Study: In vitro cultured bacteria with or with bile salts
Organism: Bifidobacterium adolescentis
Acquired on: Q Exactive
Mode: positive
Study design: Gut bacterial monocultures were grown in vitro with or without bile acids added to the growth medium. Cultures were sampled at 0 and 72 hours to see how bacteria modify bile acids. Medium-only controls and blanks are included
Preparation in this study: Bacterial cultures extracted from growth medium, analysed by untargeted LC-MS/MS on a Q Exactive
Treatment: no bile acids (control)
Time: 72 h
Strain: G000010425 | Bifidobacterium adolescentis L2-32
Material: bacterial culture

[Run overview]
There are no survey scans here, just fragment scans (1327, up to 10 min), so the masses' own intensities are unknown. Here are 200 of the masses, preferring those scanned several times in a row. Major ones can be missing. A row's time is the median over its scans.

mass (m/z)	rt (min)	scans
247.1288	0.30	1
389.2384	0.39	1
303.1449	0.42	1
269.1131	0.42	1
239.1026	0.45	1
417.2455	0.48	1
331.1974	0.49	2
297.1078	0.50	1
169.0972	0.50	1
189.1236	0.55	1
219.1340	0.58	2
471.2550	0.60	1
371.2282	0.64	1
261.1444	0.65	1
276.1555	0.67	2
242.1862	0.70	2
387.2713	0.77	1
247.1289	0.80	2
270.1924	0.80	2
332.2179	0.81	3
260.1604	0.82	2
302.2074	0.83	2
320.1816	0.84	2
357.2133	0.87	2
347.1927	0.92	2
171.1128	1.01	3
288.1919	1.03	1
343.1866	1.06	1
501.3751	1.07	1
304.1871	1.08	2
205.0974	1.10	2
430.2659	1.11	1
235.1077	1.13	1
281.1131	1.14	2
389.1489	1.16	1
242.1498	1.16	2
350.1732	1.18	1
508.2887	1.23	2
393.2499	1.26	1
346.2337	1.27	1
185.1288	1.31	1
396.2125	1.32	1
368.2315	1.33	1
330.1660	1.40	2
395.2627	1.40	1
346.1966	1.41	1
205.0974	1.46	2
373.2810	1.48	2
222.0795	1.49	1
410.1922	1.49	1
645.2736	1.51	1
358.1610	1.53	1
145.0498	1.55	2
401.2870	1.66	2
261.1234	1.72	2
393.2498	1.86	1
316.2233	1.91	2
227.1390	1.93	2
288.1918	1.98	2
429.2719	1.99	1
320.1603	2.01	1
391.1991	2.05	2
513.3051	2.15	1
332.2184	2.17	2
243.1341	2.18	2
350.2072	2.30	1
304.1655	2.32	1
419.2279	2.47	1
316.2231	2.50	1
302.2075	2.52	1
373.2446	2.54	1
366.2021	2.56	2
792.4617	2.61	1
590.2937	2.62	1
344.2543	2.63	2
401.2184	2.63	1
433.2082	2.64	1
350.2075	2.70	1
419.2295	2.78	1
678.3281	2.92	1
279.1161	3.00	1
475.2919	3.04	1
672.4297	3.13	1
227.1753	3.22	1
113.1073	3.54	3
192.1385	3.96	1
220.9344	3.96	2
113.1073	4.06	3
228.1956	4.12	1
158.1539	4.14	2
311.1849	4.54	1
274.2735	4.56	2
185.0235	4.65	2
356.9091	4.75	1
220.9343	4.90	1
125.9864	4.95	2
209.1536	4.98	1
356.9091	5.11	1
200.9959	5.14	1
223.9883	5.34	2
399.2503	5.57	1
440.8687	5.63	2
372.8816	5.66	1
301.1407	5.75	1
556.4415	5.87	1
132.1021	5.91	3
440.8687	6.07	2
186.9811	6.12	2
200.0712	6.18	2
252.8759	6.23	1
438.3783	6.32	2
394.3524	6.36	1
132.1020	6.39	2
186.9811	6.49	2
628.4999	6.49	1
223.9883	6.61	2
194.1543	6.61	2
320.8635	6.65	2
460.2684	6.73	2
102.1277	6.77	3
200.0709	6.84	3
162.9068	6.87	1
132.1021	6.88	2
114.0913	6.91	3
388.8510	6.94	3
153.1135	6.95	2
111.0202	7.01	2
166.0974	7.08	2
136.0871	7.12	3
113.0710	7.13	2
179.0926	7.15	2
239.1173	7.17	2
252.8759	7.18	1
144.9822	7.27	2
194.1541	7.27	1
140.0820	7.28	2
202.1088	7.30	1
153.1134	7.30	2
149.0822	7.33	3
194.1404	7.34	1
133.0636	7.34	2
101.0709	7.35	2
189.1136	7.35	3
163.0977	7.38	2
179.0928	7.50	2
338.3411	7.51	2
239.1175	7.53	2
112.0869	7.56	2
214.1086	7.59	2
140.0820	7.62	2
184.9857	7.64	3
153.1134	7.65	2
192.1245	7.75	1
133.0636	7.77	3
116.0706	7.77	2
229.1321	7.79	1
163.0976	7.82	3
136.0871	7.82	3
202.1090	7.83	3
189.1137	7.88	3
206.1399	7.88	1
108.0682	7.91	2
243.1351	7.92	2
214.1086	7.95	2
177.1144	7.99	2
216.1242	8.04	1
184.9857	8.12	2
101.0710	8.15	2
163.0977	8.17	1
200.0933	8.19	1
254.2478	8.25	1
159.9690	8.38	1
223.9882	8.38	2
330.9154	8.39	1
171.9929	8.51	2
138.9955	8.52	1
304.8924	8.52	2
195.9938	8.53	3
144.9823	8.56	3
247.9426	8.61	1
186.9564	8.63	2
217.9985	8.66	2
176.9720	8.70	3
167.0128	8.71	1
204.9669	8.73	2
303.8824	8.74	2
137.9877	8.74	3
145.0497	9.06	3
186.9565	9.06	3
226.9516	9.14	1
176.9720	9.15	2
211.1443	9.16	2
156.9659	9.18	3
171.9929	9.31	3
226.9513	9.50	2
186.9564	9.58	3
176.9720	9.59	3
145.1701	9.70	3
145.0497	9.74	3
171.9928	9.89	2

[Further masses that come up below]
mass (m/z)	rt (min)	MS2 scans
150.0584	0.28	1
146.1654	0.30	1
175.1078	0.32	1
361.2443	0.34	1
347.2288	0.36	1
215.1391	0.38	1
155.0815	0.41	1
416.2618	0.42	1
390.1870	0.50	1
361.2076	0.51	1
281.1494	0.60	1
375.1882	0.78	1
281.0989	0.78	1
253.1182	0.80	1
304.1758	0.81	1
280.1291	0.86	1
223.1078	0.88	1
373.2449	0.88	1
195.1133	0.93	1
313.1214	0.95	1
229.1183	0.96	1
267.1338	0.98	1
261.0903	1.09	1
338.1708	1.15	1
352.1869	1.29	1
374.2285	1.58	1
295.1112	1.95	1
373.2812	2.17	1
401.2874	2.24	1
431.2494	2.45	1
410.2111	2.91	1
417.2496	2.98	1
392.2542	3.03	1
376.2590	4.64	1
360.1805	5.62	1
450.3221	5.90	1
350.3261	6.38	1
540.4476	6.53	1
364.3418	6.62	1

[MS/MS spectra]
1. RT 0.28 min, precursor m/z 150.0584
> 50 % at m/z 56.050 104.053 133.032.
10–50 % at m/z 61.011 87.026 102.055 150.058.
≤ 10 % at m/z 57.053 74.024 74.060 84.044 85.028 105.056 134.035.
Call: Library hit: Methionine; C5H11NO2S; [M+H]+; CSCCC(N)C(=O)O. (Organic acids and derivatives > Carboxylic acids and derivatives).
Assigned peaks: 150.058 precursor | 133.032 C5H9O2S+ (loss of NH3) | 104.053 C4H10NS+ (loss of CH2O2) | 102.055 C4H8NO2+ (loss of CH4S) | 87.026 C4H7S+ (loss of CH5NO2) | 85.028 C4H5O2+ | 84.044 C4H6NO+ | 74.060 C3H8NO+ (loss of C2H4OS) | 74.024 C2H4NO2+ (loss of C3H8S) | 61.011 C2H5S+ (loss of C3H7NO2) | 56.050 C3H6N+ (loss of C2H6O2S)

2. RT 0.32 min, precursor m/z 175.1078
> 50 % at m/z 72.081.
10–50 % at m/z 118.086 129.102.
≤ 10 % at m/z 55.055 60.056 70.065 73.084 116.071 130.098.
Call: [M+H]+ of C7H14N2O3; probably Gly-Val, CC(C)C(NC(=O)CN)C(=O)O or a near isomer. Confidence 0.79. Likely class: Carboxylic acids and derivatives.
Assigned peaks: 129.102 C6H13N2O+ (loss of CH2O2) | 118.086 C5H12NO2+ (loss of C2H3NO) | 116.071 C5H10NO2+ (loss of C2H5NO) | 72.081 C4H10N+ | 70.065 C4H8N+ | 55.055 C4H7+

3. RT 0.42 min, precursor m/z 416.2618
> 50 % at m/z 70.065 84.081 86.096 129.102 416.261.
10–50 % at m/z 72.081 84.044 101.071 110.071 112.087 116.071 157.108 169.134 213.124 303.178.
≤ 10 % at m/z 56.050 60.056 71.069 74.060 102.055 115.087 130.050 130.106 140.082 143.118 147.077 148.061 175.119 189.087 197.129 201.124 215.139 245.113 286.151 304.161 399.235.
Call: Tentatively Ile-Gln-Arg, CCC(C)C(N)C(=O)NC(CCC(N)=O)C(=O)NC(CCCN=C(N)N)C(=O)O or a related isomer (C17H33N7O5, [M+H]+). Confidence 0.51. Likely class: Polypeptides.
Assigned peaks: 416.261 precursor | 399.235 C17H31N6O5+ (loss of NH3) | 304.161 C11H22N5O5+ | 303.178 C11H23N6O4+ | 286.151 C11H20N5O4+ | 245.113 C10H17N2O5+ | 215.139 C10H19N2O3+ | 213.124 C10H17N2O3+ | 201.124 C9H17N2O3+ | 197.129 C10H17N2O2+ | 189.087 C7H13N2O4+ | 175.119 C6H15N4O2+ | 169.134 C9H17N2O+ | 157.108 C6H13N4O+ | 148.061 C5H10NO4+ | 147.077 C5H11N2O3+ | 143.118 C7H15N2O+ | 140.082 C6H10N3O+ | 130.050 C5H8NO3+ | 129.102 C6H13N2O+ | 116.071 C5H10NO2+ | 115.087 C5H11N2O+ | 112.087 C5H10N3+ | 110.071 C5H8N3+ | 102.055 C4H8NO2+ | 101.071 C4H9N2O+ | 86.096 C5H12N+ | 84.081 C5H10N+ | 84.044 C4H6NO+ | 74.060 C3H8NO+ | 72.081 C4H10N+ | 70.065 C4H8N+ | 56.050 C3H6N+

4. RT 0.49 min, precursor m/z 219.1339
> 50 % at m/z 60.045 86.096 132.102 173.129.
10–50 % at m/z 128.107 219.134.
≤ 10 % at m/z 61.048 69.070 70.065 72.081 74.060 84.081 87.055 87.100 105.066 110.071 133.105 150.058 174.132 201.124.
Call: Putatively Serylleucine (C9H18N2O4, [M+H]+): CC(C)CC(NC(=O)C(N)CO)C(=O)O The spectrum does not separate it from Ser-Ile (CCC(C)C(NC(=O)C(N)CO)C(=O)O). Class: Carboxylic acids and derivatives.
Assigned peaks: 219.134 precursor | 201.124 C9H17N2O3+ (loss of H2O) | 173.129 C8H17N2O2+ (loss of CH2O2) | 132.102 C6H14NO2+ (loss of C3H5NO2) | 128.107 C7H14NO+ (loss of C2H5NO3) | 105.066 C3H9N2O2+ | 87.055 C3H7N2O+ | 86.096 C5H12N+ | 84.081 C5H10N+ | 74.060 C3H8NO+ | 72.081 C4H10N+ | 70.065 C4H8N+ | 69.070 C5H9+ | 60.045 C2H6NO+

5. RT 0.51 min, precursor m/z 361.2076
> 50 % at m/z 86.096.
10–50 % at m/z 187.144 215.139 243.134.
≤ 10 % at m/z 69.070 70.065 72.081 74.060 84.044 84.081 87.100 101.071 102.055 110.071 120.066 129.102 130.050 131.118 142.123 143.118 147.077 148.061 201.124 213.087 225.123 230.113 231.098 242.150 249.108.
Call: Tentatively Leu-Gln-Thr, CC(C)CC(N)C(=O)NC(CCC(N)=O)C(=O)NC(C(=O)O)C(C)O or a related isomer (C15H28N4O6, [M+H]+). Confidence 0.52.
Ranked candidates for C15H28N4O6 [M+H]+: 33% Leu-Gln-Thr, CC(C)CC(N)C(=O)NC(CCC(N)=O)C(=O)NC(C(=O)O)C(C)O | 5% Leu-Thr-Gln, CC(C)CC(N)C(=O)NC(C(=O)NC(CCC(N)=O)C(=O)O)C(C)O | 5% Ile-Gln-Thr, CCC(C)C(N)C(=O)NC(CCC(N)=O)C(=O)NC(C(=O)O)C(C)O | 57% not listed
Assigned peaks: 243.134 C11H19N2O4+ | 242.150 C11H20N3O3+ | 231.098 C9H15N2O5+ | 215.139 C10H19N2O3+ | 213.087 C9H13N2O4+ | 201.124 C9H17N2O3+ | 187.144 C9H19N2O2+ | 148.061 C5H10NO4+ | 131.118 C6H15N2O+ | 130.050 C5H8NO3+ | 129.102 C6H13N2O+ | 120.066 C4H10NO3+ | 110.071 C5H8N3+ | 102.055 C4H8NO2+ | 86.096 C5H12N+ | 84.081 C5H10N+ | 84.044 C4H6NO+ | 74.060 C3H8NO+ | 72.081 C4H10N+ | 70.065 C4H8N+

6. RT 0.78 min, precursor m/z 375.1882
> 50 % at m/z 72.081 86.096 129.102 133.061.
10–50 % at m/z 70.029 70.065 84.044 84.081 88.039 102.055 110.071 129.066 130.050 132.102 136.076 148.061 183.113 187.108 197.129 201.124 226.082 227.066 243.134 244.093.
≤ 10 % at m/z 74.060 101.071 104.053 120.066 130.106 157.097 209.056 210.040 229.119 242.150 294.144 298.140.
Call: Tentatively Leu-Asp-Gln, CC(C)CC(N)C(=O)NC(CC(=O)O)C(=O)NC(CCC(N)=O)C(=O)O or a related isomer (C15H26N4O7, [M+H]+). Confidence 0.52.
Assigned peaks: 298.140 C13H20N3O5+ (loss of C2H7NO2) | 244.093 C9H14N3O5+ | 243.134 C11H19N2O4+ | 242.150 C11H20N3O3+ | 229.119 C10H17N2O4+ | 227.066 C9H11N2O5+ | 226.082 C9H12N3O4+ | 201.124 C9H17N2O3+ | 197.129 C10H17N2O2+ | 187.108 C8H15N2O3+ | 183.113 C9H15N2O2+ | 157.097 C7H13N2O2+ | 148.061 C5H10NO4+ | 136.076 C8H10NO+ | 133.061 C4H9N2O3+ | 132.102 C6H14NO2+ | 130.050 C5H8NO3+ | 129.102 C6H13N2O+ | 129.066 C5H9N2O2+ | 120.066 C4H10NO3+ | 110.071 C5H8N3+ | 102.055 C4H8NO2+ | 101.071 C4H9N2O+ | 88.039 C3H6NO2+ | 86.096 C5H12N+ | 84.081 C5H10N+ | 84.044 C4H6NO+ | 74.060 C3H8NO+ | 72.081 C4H10N+ | 70.065 C4H8N+ | 70.029 C3H4NO+

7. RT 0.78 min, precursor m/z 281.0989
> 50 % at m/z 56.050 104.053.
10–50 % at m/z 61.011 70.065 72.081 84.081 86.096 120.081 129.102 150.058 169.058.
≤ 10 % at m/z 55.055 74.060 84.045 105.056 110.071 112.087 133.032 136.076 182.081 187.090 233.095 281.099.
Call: [M+H]+ of C10H20N2O3S2; probably H-met-met-oh, CSCCC(N)C(=O)NC(CCSC)C(=O)O or a near isomer. Confidence 0.76. Likely class: Carboxylic acids and derivatives.
Assigned peaks: 281.099 precursor | 233.095 C9H17N2O3S+ (loss of CH4S) | 150.058 C5H12NO2S+ | 136.076 C8H10NO+ | 133.032 C5H9O2S+ | 129.102 C6H13N2O+ | 120.081 C8H10N+ | 104.053 C4H10NS+ | 86.096 C5H12N+ | 84.081 C5H10N+ | 84.045 C4H6NO+ | 74.060 C3H8NO+ | 72.081 C4H10N+ | 70.065 C4H8N+ | 61.011 C2H5S+ | 56.050 C3H6N+

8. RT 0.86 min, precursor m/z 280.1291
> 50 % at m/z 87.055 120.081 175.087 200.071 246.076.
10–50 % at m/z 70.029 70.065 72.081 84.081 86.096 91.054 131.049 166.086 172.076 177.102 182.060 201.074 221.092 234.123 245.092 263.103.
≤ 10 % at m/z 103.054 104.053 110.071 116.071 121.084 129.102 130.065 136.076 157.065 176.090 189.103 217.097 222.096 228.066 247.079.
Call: asparaginyl-phenylalanine, C13H17N3O4, [M+H]+, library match (level 2). SMILES NC(=O)CC(N)C(=O)NC(Cc1ccccc1)C(=O)O. Compound class: Organic acids and derivatives > Carboxylic acids and derivatives.
Assigned peaks: 263.103 C13H15N2O4+ (loss of NH3) | 245.092 C13H13N2O3+ (loss of H2O + NH3) | 234.123 C12H16N3O2+ (loss of CH2O2) | 221.092 C11H13N2O3+ from *C(N)C(=O)NC(Cc1ccccc1)C(=O)O | 217.097 C12H13N2O2+ (loss of CH5NO2) | 200.071 C12H10NO2+ | 189.103 C11H13N2O+ (loss of C2H5NO3) | 182.060 C12H8NO+ | 177.102 C10H13N2O+ | 175.087 C10H11N2O+ | 172.076 C11H10NO+ | 166.086 C9H12NO2+ from *NC(Cc1ccccc1)C(=O)O | 157.065 C11H9O+ | 131.049 C9H7O+ | 130.065 C9H8N+ | 120.081 C8H10N+ phenylalanine immonium | 103.054 C8H7+ | 91.054 C7H7+ benzyl/tropylium | 87.055 C3H7N2O+ | 86.096 C5H12N+ | 84.081 C5H10N+ | 72.081 C4H10N+ | 70.065 C4H8N+ | 70.029 C3H4NO+

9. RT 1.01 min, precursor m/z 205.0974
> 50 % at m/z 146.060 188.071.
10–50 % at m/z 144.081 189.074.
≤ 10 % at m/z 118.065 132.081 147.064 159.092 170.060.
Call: Tryptophan, C11H12N2O2, [M+H]+, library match (level 2). SMILES NC(Cc1c[nH]c2ccccc12)C(=O)O Alternative with the same formula: O=C(O)CNCc1c[nH]c2ccccc12. Class: Indoles and derivatives.
Assigned peaks: 188.071 C11H10NO2+ (loss of NH3) | 170.060 C11H8NO+ (loss of H2O + NH3) | 159.092 C10H11N2+ (loss of CH2O2) | 146.060 C9H8NO+ (loss of C2H5NO) | 144.081 C10H10N+ (loss of CH3NO2) | 132.081 C9H10N+ (loss of C2H3NO2) | 118.065 C8H8N+ (loss of C3H5NO2)

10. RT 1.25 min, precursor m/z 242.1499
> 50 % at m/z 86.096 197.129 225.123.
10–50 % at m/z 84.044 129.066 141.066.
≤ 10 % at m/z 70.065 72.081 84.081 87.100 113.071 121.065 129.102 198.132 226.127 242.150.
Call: Tentatively CC(C)CC1NC(=O)C(CCC(N)=O)NC1=O or a related isomer (C11H19N3O3, [M+H]+). Confidence 0.63. Likely class: Carboxylic acids and derivatives.
Assigned peaks: 242.150 precursor | 225.123 C11H17N2O3+ (loss of NH3) | 197.129 C10H17N2O2+ (loss of CH3NO) | 141.066 C6H9N2O2+ | 129.102 C6H13N2O+ | 129.066 C5H9N2O2+ | 86.096 C5H12N+ | 84.081 C5H10N+ | 84.044 C4H6NO+

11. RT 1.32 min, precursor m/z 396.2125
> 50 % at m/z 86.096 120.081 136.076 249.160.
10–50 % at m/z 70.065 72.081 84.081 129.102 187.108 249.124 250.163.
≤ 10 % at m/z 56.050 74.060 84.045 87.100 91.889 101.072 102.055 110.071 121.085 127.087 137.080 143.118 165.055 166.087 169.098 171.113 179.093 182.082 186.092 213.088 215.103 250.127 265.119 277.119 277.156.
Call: Tentatively Leu-Tyr-Thr, CC(C)CC(N)C(=O)NC(Cc1ccc(O)cc1)C(=O)NC(C(=O)O)C(C)O or a related isomer (C19H29N3O6, [M+H]+). Confidence 0.52.
Assigned peaks: 277.156 C15H21N2O3+ | 265.119 C13H17N2O4+ | 249.160 C14H21N2O2+ | 249.124 C13H17N2O3+ | 215.103 C9H15N2O4+ | 187.108 C8H15N2O3+ | 186.092 C12H12NO+ | 182.082 C9H12NO3+ | 171.113 C8H15N2O2+ | 166.087 C9H12NO2+ | 165.055 C9H9O3+ | 143.118 C7H15N2O+ | 136.076 C8H10NO+ | 129.102 C6H13N2O+ | 120.081 C8H10N+ | 110.071 C5H8N3+ | 102.055 C4H8NO2+ | 86.096 C5H12N+ | 84.081 C5H10N+ | 84.045 C4H6NO+ | 74.060 C3H8NO+ | 72.081 C4H10N+ | 70.065 C4H8N+ | 56.050 C3H6N+

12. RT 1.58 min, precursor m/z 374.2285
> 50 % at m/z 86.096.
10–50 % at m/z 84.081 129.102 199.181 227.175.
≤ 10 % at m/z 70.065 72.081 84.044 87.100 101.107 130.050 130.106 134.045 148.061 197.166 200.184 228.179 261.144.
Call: Tentatively Ile-Ile-Glu, CCC(C)C(N)C(=O)NC(C(=O)NC(CCC(=O)O)C(=O)O)C(C)CC or a related isomer (C17H31N3O6, [M+H]+). Confidence 0.51.
Ranked candidates for C17H31N3O6 [M+H]+: 16% Ile-Ile-Glu, CCC(C)C(N)C(=O)NC(C(=O)NC(CCC(=O)O)C(=O)O)C(C)CC | 10% Leu-Leu-Glu, CC(C)CC(N)C(=O)NC(CC(C)C)C(=O)NC(CCC(=O)O)C(=O)O | 7% Ile-Leu-Glu, CCC(C)C(N)C(=O)NC(CC(C)C)C(=O)NC(CCC(=O)O)C(=O)O | 5% Leu-Ile-Glu, CCC(C)C(NC(=O)C(N)CC(C)C)C(=O)NC(CCC(=O)O)C(=O)O | 62% not listed
Assigned peaks: 261.144 C11H21N2O5+ | 227.175 C12H23N2O2+ | 199.181 C11H23N2O+ | 148.061 C5H10NO4+ | 129.102 C6H13N2O+ | 86.096 C5H12N+ | 84.081 C5H10N+ | 72.081 C4H10N+

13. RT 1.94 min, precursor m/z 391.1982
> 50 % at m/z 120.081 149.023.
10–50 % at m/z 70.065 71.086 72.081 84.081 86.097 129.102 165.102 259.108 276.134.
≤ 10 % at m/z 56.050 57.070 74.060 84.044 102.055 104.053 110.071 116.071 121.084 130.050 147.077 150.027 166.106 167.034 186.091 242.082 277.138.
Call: Tentatively Phe-Gln-Pro, NC(=O)CCC(NC(=O)C(N)Cc1ccccc1)C(=O)N1CCCC1C(=O)O or a related isomer (C19H26N4O5, [M+H]+). Confidence 0.68. Likely class: Carboxylic acids and derivatives.
Assigned peaks: 276.134 C14H18N3O3+ | 259.108 C14H15N2O3+ | 242.082 C14H12NO3+ | 167.034 C8H7O4+ | 165.102 C9H13N2O+ | 149.023 C8H5O3+ | 129.102 C6H13N2O+ | 120.081 C8H10N+ | 116.071 C5H10NO2+ | 110.071 C5H8N3+ | 86.097 C5H12N+ | 84.081 C5H10N+ | 84.044 C4H6NO+ | 72.081 C4H10N+ | 71.086 C5H11+ | 70.065 C4H8N+ | 57.070 C4H9+

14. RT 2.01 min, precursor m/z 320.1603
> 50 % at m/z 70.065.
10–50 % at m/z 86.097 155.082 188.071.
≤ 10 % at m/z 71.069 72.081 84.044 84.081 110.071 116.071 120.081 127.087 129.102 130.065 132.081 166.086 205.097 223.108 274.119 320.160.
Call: Tentatively Pro-Gly-Phe, O=C(CNC(=O)C1CCCN1)NC(Cc1ccccc1)C(=O)O or a related isomer (C16H21N3O4, [M+H]+). Confidence 0.66.
Assigned peaks: 320.160 precursor | 188.071 C11H10NO2+ | 155.082 C7H11N2O2+ | 129.102 C6H13N2O+ | 127.087 C6H11N2O+ | 120.081 C8H10N+ | 110.071 C5H8N3+ | 86.097 C5H12N+ | 84.081 C5H10N+ | 72.081 C4H10N+ | 70.065 C4H8N+

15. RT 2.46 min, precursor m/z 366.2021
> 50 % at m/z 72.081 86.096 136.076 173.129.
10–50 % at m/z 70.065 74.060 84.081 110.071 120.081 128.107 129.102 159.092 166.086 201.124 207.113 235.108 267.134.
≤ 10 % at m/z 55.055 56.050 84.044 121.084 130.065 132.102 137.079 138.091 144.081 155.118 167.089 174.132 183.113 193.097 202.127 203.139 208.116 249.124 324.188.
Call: Tentatively Ser-Ile-Phe, CCC(C)C(NC(=O)C(N)CO)C(=O)NC(Cc1ccccc1)C(=O)O or a related isomer (C18H27N3O5, [M+H]+). Confidence 0.51. Likely class: Polypeptides.
Assigned peaks: 267.134 C13H19N2O4+ (loss of C5H9NO) | 249.124 C13H17N2O3+ | 235.108 C12H15N2O3+ | 207.113 C11H15N2O2+ | 203.139 C9H19N2O3+ | 201.124 C9H17N2O3+ | 193.097 C10H13N2O2+ | 173.129 C8H17N2O2+ | 166.086 C9H12NO2+ | 159.092 C10H11N2+ | 155.118 C8H15N2O+ | 144.081 C10H10N+ | 138.091 C8H12NO+ | 136.076 C8H10NO+ | 132.102 C6H14NO2+ | 130.065 C9H8N+ | 129.102 C6H13N2O+ | 128.107 C7H14NO+ | 120.081 C8H10N+ | 110.071 C5H8N3+ | 86.096 C5H12N+ | 84.081 C5H10N+ | 84.044 C4H6NO+ | 74.060 C3H8NO+ | 72.081 C4H10N+ | 70.065 C4H8N+ | 56.050 C3H6N+ | 55.055 C4H7+

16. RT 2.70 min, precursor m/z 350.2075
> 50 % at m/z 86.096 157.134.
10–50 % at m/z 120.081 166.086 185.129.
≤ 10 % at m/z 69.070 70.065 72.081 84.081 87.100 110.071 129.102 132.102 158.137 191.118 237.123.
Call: [M+H]+ of C18H27N3O4; probably Ile-Ala-Phe, CCC(C)C(N)C(=O)NC(C)C(=O)NC(Cc1ccccc1)C(=O)O or a near isomer. Confidence 0.72. Likely class: Polypeptides.
Assigned peaks: 191.118 C11H15N2O+ | 185.129 C9H17N2O2+ | 166.086 C9H12NO2+ | 157.134 C8H17N2O+ | 120.081 C8H10N+ | 86.096 C5H12N+ | 72.081 C4H10N+ | 70.065 C4H8N+

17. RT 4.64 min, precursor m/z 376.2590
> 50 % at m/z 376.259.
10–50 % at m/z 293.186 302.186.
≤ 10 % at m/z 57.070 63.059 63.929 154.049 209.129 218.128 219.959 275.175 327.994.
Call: Likely CC(C)(C)C(=O)Nc1cc(NC(=O)C(C)(C)C)cc(NC(=O)C(C)(C)C)c1 (C21H33N3O3, [M+H]+). Confidence 0.70.
Ranked candidates for C21H33N3O3 [M+H]+: 70% CC(C)(C)C(=O)Nc1cc(NC(=O)C(C)(C)C)cc(NC(=O)C(C)(C)C)c1 | 30% not listed
Assigned peaks: 376.259 precursor | 302.186 C17H24N3O2+ (loss of C4H10O) | 293.186 C16H25N2O3+ (loss of C5H9N) | 275.175 C16H23N2O2+ from *c1cc(NC(=O)C(C)(C)C)cc(NC(=O)C(C)(C)C)c1 | 218.128 C12H16N3O+ | 209.129 C11H17N2O2+ | 154.049 C7H8NO3+ | 57.070 C4H9+ from *C(C)(C)C

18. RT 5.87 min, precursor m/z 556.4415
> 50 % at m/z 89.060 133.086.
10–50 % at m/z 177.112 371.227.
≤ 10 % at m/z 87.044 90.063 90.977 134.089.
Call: [M+NH4]+ of C28H58O9; probably Octaethylene glycol monododecyl ether, CCCCCCCCCCCCOCCOCCOCCOCCOCCOCCOCCOCCO or a near isomer. Confidence 0.74. Likely class: Organooxygen compounds.
Assigned peaks: 371.227 C16H35O9+ | 177.112 C8H17O4+ | 133.086 C6H13O3+ | 89.060 C4H9O2+

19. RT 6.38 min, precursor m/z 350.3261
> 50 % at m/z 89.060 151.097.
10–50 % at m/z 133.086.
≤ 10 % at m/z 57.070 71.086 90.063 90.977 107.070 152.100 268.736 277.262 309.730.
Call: Tentatively 2-[2-(2-tridecoxyethoxy)ethoxy]ethanol, CCCCCCCCCCCCCOCCOCCOCCO or a related isomer (C19H40O4, [M+NH4]+). Confidence 0.50. Likely class: Organooxygen compounds.
Assigned peaks: 151.097 C6H15O4+ | 107.070 C4H11O3+ | 71.086 C5H11+

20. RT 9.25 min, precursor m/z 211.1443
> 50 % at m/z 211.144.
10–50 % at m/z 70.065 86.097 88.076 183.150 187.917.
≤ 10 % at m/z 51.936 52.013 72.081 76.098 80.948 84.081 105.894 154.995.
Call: Tentatively Cyclo(proline-leucine), CC(C)CC1NC(=O)C2CCCN2C1=O or a related isomer (C11H18N2O2, [M+H]+). Confidence 0.62. Likely class: Carboxylic acids and derivatives.
Assigned peaks: 211.144 precursor | 183.150 C10H19N2O+ (loss of CO) | 88.076 C4H10NO+ | 86.097 C5H12N+ | 84.081 C5H10N+ | 72.081 C4H10N+ | 70.065 C4H8N+

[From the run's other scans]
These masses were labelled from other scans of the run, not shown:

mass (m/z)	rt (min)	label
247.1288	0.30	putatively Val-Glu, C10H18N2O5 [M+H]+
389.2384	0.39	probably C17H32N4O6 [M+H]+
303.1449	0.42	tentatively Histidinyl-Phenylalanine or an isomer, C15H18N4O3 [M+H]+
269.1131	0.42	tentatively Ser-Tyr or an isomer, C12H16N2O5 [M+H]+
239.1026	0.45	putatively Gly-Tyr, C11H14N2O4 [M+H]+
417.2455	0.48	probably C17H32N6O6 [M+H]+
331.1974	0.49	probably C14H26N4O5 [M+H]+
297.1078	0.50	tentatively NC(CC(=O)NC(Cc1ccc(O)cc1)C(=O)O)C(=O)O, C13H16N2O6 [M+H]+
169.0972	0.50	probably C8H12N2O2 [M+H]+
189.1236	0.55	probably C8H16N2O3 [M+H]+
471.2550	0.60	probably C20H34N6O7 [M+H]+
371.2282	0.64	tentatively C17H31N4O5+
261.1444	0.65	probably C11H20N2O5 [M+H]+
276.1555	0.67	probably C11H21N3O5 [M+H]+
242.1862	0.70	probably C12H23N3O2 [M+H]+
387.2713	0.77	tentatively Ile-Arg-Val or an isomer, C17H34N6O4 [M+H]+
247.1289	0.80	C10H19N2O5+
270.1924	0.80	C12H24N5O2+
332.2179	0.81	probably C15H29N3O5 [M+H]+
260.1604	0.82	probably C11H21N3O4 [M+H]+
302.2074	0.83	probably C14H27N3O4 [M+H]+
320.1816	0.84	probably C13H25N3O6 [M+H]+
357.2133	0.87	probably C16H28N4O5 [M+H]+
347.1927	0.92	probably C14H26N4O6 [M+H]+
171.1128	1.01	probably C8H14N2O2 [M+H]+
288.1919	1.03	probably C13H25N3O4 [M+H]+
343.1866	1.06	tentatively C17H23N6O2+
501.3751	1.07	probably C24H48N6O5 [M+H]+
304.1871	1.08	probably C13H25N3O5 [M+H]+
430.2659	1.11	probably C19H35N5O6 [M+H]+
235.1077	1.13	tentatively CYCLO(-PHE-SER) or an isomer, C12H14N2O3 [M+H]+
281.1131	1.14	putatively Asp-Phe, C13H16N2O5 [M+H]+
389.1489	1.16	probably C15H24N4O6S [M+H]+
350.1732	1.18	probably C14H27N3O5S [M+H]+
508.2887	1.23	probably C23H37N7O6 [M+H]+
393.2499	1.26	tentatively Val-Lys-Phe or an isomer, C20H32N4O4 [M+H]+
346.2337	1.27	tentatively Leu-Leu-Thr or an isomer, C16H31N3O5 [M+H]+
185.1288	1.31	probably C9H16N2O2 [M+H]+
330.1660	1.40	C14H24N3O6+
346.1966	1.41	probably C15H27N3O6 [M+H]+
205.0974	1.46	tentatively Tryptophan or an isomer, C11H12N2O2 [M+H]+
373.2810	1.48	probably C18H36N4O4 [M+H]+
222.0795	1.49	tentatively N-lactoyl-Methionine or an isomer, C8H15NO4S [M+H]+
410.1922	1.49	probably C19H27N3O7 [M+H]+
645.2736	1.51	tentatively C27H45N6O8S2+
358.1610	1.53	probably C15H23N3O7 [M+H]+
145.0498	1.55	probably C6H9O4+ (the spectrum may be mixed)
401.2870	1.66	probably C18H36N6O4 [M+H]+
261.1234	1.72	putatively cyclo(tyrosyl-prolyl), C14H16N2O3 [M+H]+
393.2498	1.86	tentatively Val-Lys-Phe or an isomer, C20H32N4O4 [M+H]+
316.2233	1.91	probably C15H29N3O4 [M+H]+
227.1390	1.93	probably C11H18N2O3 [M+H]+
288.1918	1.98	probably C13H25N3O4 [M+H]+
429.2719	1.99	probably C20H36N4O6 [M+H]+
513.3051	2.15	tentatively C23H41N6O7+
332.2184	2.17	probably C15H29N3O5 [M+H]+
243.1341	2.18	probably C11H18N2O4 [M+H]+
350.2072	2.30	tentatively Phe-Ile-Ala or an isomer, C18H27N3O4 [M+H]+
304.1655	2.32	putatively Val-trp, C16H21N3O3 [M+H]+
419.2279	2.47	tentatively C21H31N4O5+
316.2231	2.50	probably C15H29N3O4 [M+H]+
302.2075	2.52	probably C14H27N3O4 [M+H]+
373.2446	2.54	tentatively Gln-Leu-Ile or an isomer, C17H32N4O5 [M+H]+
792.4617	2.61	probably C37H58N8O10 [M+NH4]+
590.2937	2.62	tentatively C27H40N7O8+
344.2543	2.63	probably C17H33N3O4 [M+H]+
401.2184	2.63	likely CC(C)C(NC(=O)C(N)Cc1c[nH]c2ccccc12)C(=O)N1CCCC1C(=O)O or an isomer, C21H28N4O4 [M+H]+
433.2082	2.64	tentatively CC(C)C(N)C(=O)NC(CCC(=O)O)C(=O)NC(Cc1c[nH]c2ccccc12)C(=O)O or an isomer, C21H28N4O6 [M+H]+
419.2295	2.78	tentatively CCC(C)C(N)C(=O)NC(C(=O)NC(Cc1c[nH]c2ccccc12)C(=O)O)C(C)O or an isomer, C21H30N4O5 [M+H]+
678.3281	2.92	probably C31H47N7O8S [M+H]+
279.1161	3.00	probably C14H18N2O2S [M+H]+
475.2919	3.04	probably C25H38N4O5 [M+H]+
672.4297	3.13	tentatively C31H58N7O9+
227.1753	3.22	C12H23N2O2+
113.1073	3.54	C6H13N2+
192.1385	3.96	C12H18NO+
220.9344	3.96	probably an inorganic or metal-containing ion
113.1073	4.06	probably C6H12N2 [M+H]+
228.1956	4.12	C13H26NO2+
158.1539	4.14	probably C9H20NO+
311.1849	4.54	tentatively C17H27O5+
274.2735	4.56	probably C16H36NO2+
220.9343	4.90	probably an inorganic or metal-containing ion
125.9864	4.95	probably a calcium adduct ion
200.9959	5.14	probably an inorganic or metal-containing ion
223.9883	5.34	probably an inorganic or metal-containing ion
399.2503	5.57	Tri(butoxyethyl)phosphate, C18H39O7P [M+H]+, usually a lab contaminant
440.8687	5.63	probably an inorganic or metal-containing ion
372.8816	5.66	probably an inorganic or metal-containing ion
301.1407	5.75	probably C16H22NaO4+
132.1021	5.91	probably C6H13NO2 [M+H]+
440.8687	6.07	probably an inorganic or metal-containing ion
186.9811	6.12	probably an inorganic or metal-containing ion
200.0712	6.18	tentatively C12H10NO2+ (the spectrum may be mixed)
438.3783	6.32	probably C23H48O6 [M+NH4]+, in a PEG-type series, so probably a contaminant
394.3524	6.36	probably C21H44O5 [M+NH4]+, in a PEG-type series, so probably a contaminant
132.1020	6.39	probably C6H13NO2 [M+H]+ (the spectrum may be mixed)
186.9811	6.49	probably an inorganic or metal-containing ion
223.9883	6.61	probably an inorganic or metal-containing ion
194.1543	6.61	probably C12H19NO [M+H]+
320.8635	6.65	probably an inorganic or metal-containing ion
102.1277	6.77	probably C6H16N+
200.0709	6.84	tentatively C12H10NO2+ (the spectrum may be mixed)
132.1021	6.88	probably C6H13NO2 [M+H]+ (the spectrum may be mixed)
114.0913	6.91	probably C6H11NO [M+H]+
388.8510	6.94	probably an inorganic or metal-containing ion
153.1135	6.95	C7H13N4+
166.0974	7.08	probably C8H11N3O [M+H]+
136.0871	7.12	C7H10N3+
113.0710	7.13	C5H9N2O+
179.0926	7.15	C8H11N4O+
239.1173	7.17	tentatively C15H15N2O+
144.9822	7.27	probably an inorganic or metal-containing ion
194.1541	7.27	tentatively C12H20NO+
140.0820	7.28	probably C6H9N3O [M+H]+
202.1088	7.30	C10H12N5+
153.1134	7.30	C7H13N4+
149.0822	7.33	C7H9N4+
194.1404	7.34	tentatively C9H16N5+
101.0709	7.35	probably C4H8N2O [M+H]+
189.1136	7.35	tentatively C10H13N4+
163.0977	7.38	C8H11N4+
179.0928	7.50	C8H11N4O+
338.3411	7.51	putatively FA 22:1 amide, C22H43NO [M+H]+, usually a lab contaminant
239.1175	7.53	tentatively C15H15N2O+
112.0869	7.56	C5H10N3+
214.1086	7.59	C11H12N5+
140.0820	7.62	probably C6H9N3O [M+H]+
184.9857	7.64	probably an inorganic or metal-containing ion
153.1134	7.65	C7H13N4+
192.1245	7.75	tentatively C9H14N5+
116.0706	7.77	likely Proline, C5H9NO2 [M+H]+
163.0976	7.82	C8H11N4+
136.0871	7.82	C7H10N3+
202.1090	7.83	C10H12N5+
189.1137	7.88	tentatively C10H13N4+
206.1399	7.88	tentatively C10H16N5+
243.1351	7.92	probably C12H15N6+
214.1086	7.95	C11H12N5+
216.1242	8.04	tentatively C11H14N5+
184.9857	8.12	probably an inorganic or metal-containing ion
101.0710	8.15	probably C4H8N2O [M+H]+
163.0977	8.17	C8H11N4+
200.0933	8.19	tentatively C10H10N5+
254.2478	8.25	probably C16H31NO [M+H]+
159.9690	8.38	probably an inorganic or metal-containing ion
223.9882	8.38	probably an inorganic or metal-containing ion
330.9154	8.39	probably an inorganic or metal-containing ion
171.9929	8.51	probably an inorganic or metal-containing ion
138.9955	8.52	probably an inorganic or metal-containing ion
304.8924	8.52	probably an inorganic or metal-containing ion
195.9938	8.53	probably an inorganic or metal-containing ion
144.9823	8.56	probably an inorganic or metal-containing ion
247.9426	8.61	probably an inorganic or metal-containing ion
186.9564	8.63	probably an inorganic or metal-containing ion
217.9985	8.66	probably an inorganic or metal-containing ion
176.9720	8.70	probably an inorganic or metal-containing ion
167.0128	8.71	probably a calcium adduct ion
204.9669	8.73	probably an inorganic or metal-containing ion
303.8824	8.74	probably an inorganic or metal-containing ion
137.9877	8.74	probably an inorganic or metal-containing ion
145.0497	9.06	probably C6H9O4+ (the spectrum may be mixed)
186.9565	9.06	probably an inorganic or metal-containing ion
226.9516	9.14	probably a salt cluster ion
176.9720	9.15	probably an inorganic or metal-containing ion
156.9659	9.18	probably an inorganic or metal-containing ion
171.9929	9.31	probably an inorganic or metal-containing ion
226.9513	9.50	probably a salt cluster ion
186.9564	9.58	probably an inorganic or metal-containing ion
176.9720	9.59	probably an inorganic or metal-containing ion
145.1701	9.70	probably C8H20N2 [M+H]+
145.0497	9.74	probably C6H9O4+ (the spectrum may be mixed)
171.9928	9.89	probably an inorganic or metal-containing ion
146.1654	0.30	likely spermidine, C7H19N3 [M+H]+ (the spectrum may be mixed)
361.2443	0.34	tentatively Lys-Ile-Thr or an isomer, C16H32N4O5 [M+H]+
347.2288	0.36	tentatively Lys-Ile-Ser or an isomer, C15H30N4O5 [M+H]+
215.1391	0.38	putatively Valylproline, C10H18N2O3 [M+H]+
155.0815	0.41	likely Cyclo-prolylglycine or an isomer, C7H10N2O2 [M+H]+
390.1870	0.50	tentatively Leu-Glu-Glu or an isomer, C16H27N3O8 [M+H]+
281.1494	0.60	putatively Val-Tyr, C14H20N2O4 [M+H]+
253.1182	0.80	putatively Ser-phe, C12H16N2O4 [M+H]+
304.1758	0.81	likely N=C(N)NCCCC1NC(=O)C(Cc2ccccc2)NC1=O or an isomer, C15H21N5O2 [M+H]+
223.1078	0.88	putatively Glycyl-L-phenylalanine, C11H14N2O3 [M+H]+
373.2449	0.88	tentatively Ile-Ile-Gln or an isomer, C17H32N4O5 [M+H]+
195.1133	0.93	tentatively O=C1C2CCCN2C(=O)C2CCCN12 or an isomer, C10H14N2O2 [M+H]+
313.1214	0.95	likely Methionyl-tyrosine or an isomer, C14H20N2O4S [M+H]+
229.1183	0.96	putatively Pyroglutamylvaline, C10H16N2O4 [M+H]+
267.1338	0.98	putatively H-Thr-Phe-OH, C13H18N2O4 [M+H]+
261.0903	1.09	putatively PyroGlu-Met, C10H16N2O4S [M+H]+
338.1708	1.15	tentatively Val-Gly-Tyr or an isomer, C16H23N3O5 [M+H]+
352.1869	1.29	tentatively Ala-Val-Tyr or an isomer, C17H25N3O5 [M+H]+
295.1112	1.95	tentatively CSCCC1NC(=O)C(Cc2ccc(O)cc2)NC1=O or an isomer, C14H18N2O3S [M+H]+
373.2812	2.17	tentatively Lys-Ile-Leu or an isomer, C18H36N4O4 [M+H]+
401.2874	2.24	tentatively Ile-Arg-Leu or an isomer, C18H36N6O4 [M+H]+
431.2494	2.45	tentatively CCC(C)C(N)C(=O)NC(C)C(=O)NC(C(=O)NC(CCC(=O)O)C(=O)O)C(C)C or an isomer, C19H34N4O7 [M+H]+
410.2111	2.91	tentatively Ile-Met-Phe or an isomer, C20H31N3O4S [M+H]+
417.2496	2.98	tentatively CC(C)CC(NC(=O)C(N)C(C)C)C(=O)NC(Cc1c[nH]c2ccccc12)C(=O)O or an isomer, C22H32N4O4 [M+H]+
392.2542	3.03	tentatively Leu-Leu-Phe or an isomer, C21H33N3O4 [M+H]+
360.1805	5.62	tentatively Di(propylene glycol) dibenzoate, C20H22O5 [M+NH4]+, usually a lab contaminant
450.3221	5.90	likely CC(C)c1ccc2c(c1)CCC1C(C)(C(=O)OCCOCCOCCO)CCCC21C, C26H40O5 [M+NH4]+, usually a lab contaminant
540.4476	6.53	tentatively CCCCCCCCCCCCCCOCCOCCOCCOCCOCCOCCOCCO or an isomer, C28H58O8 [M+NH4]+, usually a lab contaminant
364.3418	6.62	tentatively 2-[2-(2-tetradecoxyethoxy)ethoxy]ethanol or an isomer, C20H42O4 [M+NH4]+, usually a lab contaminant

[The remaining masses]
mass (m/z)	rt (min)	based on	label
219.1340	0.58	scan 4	putatively Serylleucine or an isomer, C9H18N2O4 [M+H]+
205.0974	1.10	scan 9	putatively Tryptophan or an isomer, C11H12N2O2 [M+H]+
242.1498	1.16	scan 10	tentatively CC(C)CC1NC(=O)C(CCC(N)=O)NC1=O or an isomer, C11H19N3O3 [M+H]+
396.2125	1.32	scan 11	tentatively Leu-Tyr-Thr or an isomer, C19H29N3O6 [M+H]+
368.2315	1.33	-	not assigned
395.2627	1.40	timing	probably [M+Na]+ of the molecule that gives 373.2810 (C18H36N4O4)
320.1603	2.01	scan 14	tentatively Pro-Gly-Phe or an isomer, C16H21N3O4 [M+H]+
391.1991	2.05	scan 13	tentatively Phe-Gln-Pro or an isomer, C19H26N4O5 [M+H]+
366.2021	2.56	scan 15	tentatively Ser-Ile-Phe or an isomer, C18H27N3O5 [M+H]+
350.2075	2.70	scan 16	likely Ile-Ala-Phe or an isomer, C18H27N3O4 [M+H]+
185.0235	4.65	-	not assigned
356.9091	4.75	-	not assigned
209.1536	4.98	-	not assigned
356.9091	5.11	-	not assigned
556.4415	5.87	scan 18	likely Octaethylene glycol monododecyl ether or an isomer, C28H58O9 [M+NH4]+, usually a lab contaminant
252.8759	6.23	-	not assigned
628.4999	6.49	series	probably an ethoxylated polymer, one of a series with steps of C2H4O
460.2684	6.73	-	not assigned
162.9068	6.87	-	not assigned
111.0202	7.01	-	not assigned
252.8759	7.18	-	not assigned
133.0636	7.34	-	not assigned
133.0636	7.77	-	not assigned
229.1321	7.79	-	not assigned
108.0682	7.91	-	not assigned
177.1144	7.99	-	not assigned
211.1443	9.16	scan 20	tentatively Cyclo(proline-leucine) or an isomer, C11H18N2O2 [M+H]+
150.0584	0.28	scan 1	putatively Methionine, C5H11NO2S [M+H]+
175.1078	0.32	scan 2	likely Gly-Val or an isomer, C7H14N2O3 [M+H]+
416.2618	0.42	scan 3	tentatively Ile-Gln-Arg or an isomer, C17H33N7O5 [M+H]+
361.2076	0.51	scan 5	tentatively Leu-Gln-Thr or an isomer, C15H28N4O6 [M+H]+
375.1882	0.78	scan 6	tentatively Leu-Asp-Gln or an isomer, C15H26N4O7 [M+H]+
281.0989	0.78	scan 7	likely H-met-met-oh or an isomer, C10H20N2O3S2 [M+H]+
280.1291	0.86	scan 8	putatively asparaginyl-phenylalanine, C13H17N3O4 [M+H]+
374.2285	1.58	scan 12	tentatively Ile-Ile-Glu or an isomer, C17H31N3O6 [M+H]+
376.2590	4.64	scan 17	likely CC(C)(C)C(=O)Nc1cc(NC(=O)C(C)(C)C)cc(NC(=O)C(C)(C)C)c1, C21H33N3O3 [M+H]+, usually a lab contaminant
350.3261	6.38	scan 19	tentatively 2-[2-(2-tridecoxyethoxy)ethoxy]ethanol or an isomer, C19H40O4 [M+NH4]+, usually a lab contaminant

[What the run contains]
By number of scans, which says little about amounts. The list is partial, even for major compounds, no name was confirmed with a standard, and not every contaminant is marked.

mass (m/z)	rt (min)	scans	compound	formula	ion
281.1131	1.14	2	putatively Asp-Phe	C13H16N2O5	[M+H]+
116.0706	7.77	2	likely Proline	C5H9NO2	[M+H]+
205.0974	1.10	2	putatively Tryptophan or an isomer	C11H12N2O2	[M+H]+
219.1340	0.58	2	putatively Serylleucine or an isomer	C9H18N2O4	[M+H]+
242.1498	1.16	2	tentatively CC(C)CC1NC(=O)C(CCC(N)=O)NC1=O or an isomer	C11H19N3O3	[M+H]+
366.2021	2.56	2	tentatively Ser-Ile-Phe or an isomer	C18H27N3O5	[M+H]+
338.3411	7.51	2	putatively FA 22:1 amide, usually a lab contaminant	C22H43NO	[M+H]+
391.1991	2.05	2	tentatively Phe-Gln-Pro or an isomer	C19H26N4O5	[M+H]+
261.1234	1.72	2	putatively cyclo(tyrosyl-prolyl)	C14H16N2O3	[M+H]+
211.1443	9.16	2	tentatively Cyclo(proline-leucine) or an isomer	C11H18N2O2	[M+H]+
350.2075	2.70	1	likely Ile-Ala-Phe or an isomer	C18H27N3O4	[M+H]+
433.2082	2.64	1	tentatively CC(C)C(N)C(=O)NC(CCC(=O)O)C(=O)NC(Cc1c[nH]c2ccccc12)C(=O)O or an isomer	C21H28N4O6	[M+H]+
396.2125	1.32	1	tentatively Leu-Tyr-Thr or an isomer	C19H29N3O6	[M+H]+
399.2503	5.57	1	Tri(butoxyethyl)phosphate, usually a lab contaminant	C18H39O7P	[M+H]+
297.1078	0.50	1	tentatively NC(CC(=O)NC(Cc1ccc(O)cc1)C(=O)O)C(=O)O	C13H16N2O6	[M+H]+
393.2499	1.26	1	tentatively Val-Lys-Phe or an isomer	C20H32N4O4	[M+H]+
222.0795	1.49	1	tentatively N-lactoyl-Methionine or an isomer	C8H15NO4S	[M+H]+
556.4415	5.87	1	likely Octaethylene glycol monododecyl ether or an isomer, usually a lab contaminant	C28H58O9	[M+NH4]+
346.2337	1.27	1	tentatively Leu-Leu-Thr or an isomer	C16H31N3O5	[M+H]+
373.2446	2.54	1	tentatively Gln-Leu-Ile or an isomer	C17H32N4O5	[M+H]+
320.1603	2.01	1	tentatively Pro-Gly-Phe or an isomer	C16H21N3O4	[M+H]+
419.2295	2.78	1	tentatively CCC(C)C(N)C(=O)NC(C(=O)NC(Cc1c[nH]c2ccccc12)C(=O)O)C(C)O or an isomer	C21H30N4O5	[M+H]+
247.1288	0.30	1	putatively Val-Glu	C10H18N2O5	[M+H]+
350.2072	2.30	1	tentatively Phe-Ile-Ala or an isomer	C18H27N3O4	[M+H]+
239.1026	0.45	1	putatively Gly-Tyr	C11H14N2O4	[M+H]+
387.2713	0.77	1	tentatively Ile-Arg-Val or an isomer	C17H34N6O4	[M+H]+
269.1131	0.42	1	tentatively Ser-Tyr or an isomer	C12H16N2O5	[M+H]+
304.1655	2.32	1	putatively Val-trp	C16H21N3O3	[M+H]+
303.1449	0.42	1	tentatively Histidinyl-Phenylalanine or an isomer	C15H18N4O3	[M+H]+
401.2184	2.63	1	likely CC(C)C(NC(=O)C(N)Cc1c[nH]c2ccccc12)C(=O)N1CCCC1C(=O)O or an isomer	C21H28N4O4	[M+H]+
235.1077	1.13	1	tentatively CYCLO(-PHE-SER) or an isomer	C12H14N2O3	[M+H]+
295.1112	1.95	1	tentatively CSCCC1NC(=O)C(Cc2ccc(O)cc2)NC1=O or an isomer	C14H18N2O3S	[M+H]+
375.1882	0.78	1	tentatively Leu-Asp-Gln or an isomer	C15H26N4O7	[M+H]+
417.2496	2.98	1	tentatively CC(C)CC(NC(=O)C(N)C(C)C)C(=O)NC(Cc1c[nH]c2ccccc12)C(=O)O or an isomer	C22H32N4O4	[M+H]+
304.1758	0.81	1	likely N=C(N)NCCCC1NC(=O)C(Cc2ccccc2)NC1=O or an isomer	C15H21N5O2	[M+H]+
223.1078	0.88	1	putatively Glycyl-L-phenylalanine	C11H14N2O3	[M+H]+
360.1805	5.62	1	tentatively Di(propylene glycol) dibenzoate, usually a lab contaminant	C20H22O5	[M+NH4]+
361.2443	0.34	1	tentatively Lys-Ile-Thr or an isomer	C16H32N4O5	[M+H]+
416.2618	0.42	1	tentatively Ile-Gln-Arg or an isomer	C17H33N7O5	[M+H]+
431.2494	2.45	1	tentatively CCC(C)C(N)C(=O)NC(C)C(=O)NC(C(=O)NC(CCC(=O)O)C(=O)O)C(C)C or an isomer	C19H34N4O7	[M+H]+
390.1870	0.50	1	tentatively Leu-Glu-Glu or an isomer	C16H27N3O8	[M+H]+
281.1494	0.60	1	putatively Val-Tyr	C14H20N2O4	[M+H]+
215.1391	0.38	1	putatively Valylproline	C10H18N2O3	[M+H]+
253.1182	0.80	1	putatively Ser-phe	C12H16N2O4	[M+H]+
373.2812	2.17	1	tentatively Lys-Ile-Leu or an isomer	C18H36N4O4	[M+H]+
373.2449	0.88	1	tentatively Ile-Ile-Gln or an isomer	C17H32N4O5	[M+H]+
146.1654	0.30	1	likely spermidine (the spectrum may be mixed)	C7H19N3	[M+H]+
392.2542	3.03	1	tentatively Leu-Leu-Phe or an isomer	C21H33N3O4	[M+H]+
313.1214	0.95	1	likely Methionyl-tyrosine or an isomer	C14H20N2O4S	[M+H]+
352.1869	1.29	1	tentatively Ala-Val-Tyr or an isomer	C17H25N3O5	[M+H]+
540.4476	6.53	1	tentatively CCCCCCCCCCCCCCOCCOCCOCCOCCOCCOCCOCCO or an isomer, usually a lab contaminant	C28H58O8	[M+NH4]+
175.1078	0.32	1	likely Gly-Val or an isomer	C7H14N2O3	[M+H]+
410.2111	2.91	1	tentatively Ile-Met-Phe or an isomer	C20H31N3O4S	[M+H]+
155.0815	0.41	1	likely Cyclo-prolylglycine or an isomer	C7H10N2O2	[M+H]+
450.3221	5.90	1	likely CC(C)c1ccc2c(c1)CCC1C(C)(C(=O)OCCOCCOCCO)CCCC21C, usually a lab contaminant	C26H40O5	[M+NH4]+
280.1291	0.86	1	putatively asparaginyl-phenylalanine	C13H17N3O4	[M+H]+
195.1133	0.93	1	tentatively O=C1C2CCCN2C(=O)C2CCCN12 or an isomer	C10H14N2O2	[M+H]+
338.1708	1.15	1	tentatively Val-Gly-Tyr or an isomer	C16H23N3O5	[M+H]+
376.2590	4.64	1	likely CC(C)(C)C(=O)Nc1cc(NC(=O)C(C)(C)C)cc(NC(=O)C(C)(C)C)c1, usually a lab contaminant	C21H33N3O3	[M+H]+
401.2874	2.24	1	tentatively Ile-Arg-Leu or an isomer	C18H36N6O4	[M+H]+
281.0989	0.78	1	likely H-met-met-oh or an isomer	C10H20N2O3S2	[M+H]+
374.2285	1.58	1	tentatively Ile-Ile-Glu or an isomer	C17H31N3O6	[M+H]+
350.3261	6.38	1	tentatively 2-[2-(2-tridecoxyethoxy)ethoxy]ethanol or an isomer, usually a lab contaminant	C19H40O4	[M+NH4]+
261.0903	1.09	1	putatively PyroGlu-Met	C10H16N2O4S	[M+H]+
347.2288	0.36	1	tentatively Lys-Ile-Ser or an isomer	C15H30N4O5	[M+H]+
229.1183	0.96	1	putatively Pyroglutamylvaline	C10H16N2O4	[M+H]+
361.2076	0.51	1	tentatively Leu-Gln-Thr or an isomer	C15H28N4O6	[M+H]+
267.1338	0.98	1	putatively H-Thr-Phe-OH	C13H18N2O4	[M+H]+
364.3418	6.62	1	tentatively 2-[2-(2-tetradecoxyethoxy)ethoxy]ethanol or an isomer, usually a lab contaminant	C20H42O4	[M+NH4]+
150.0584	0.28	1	putatively Methionine	C5H11NO2S	[M+H]+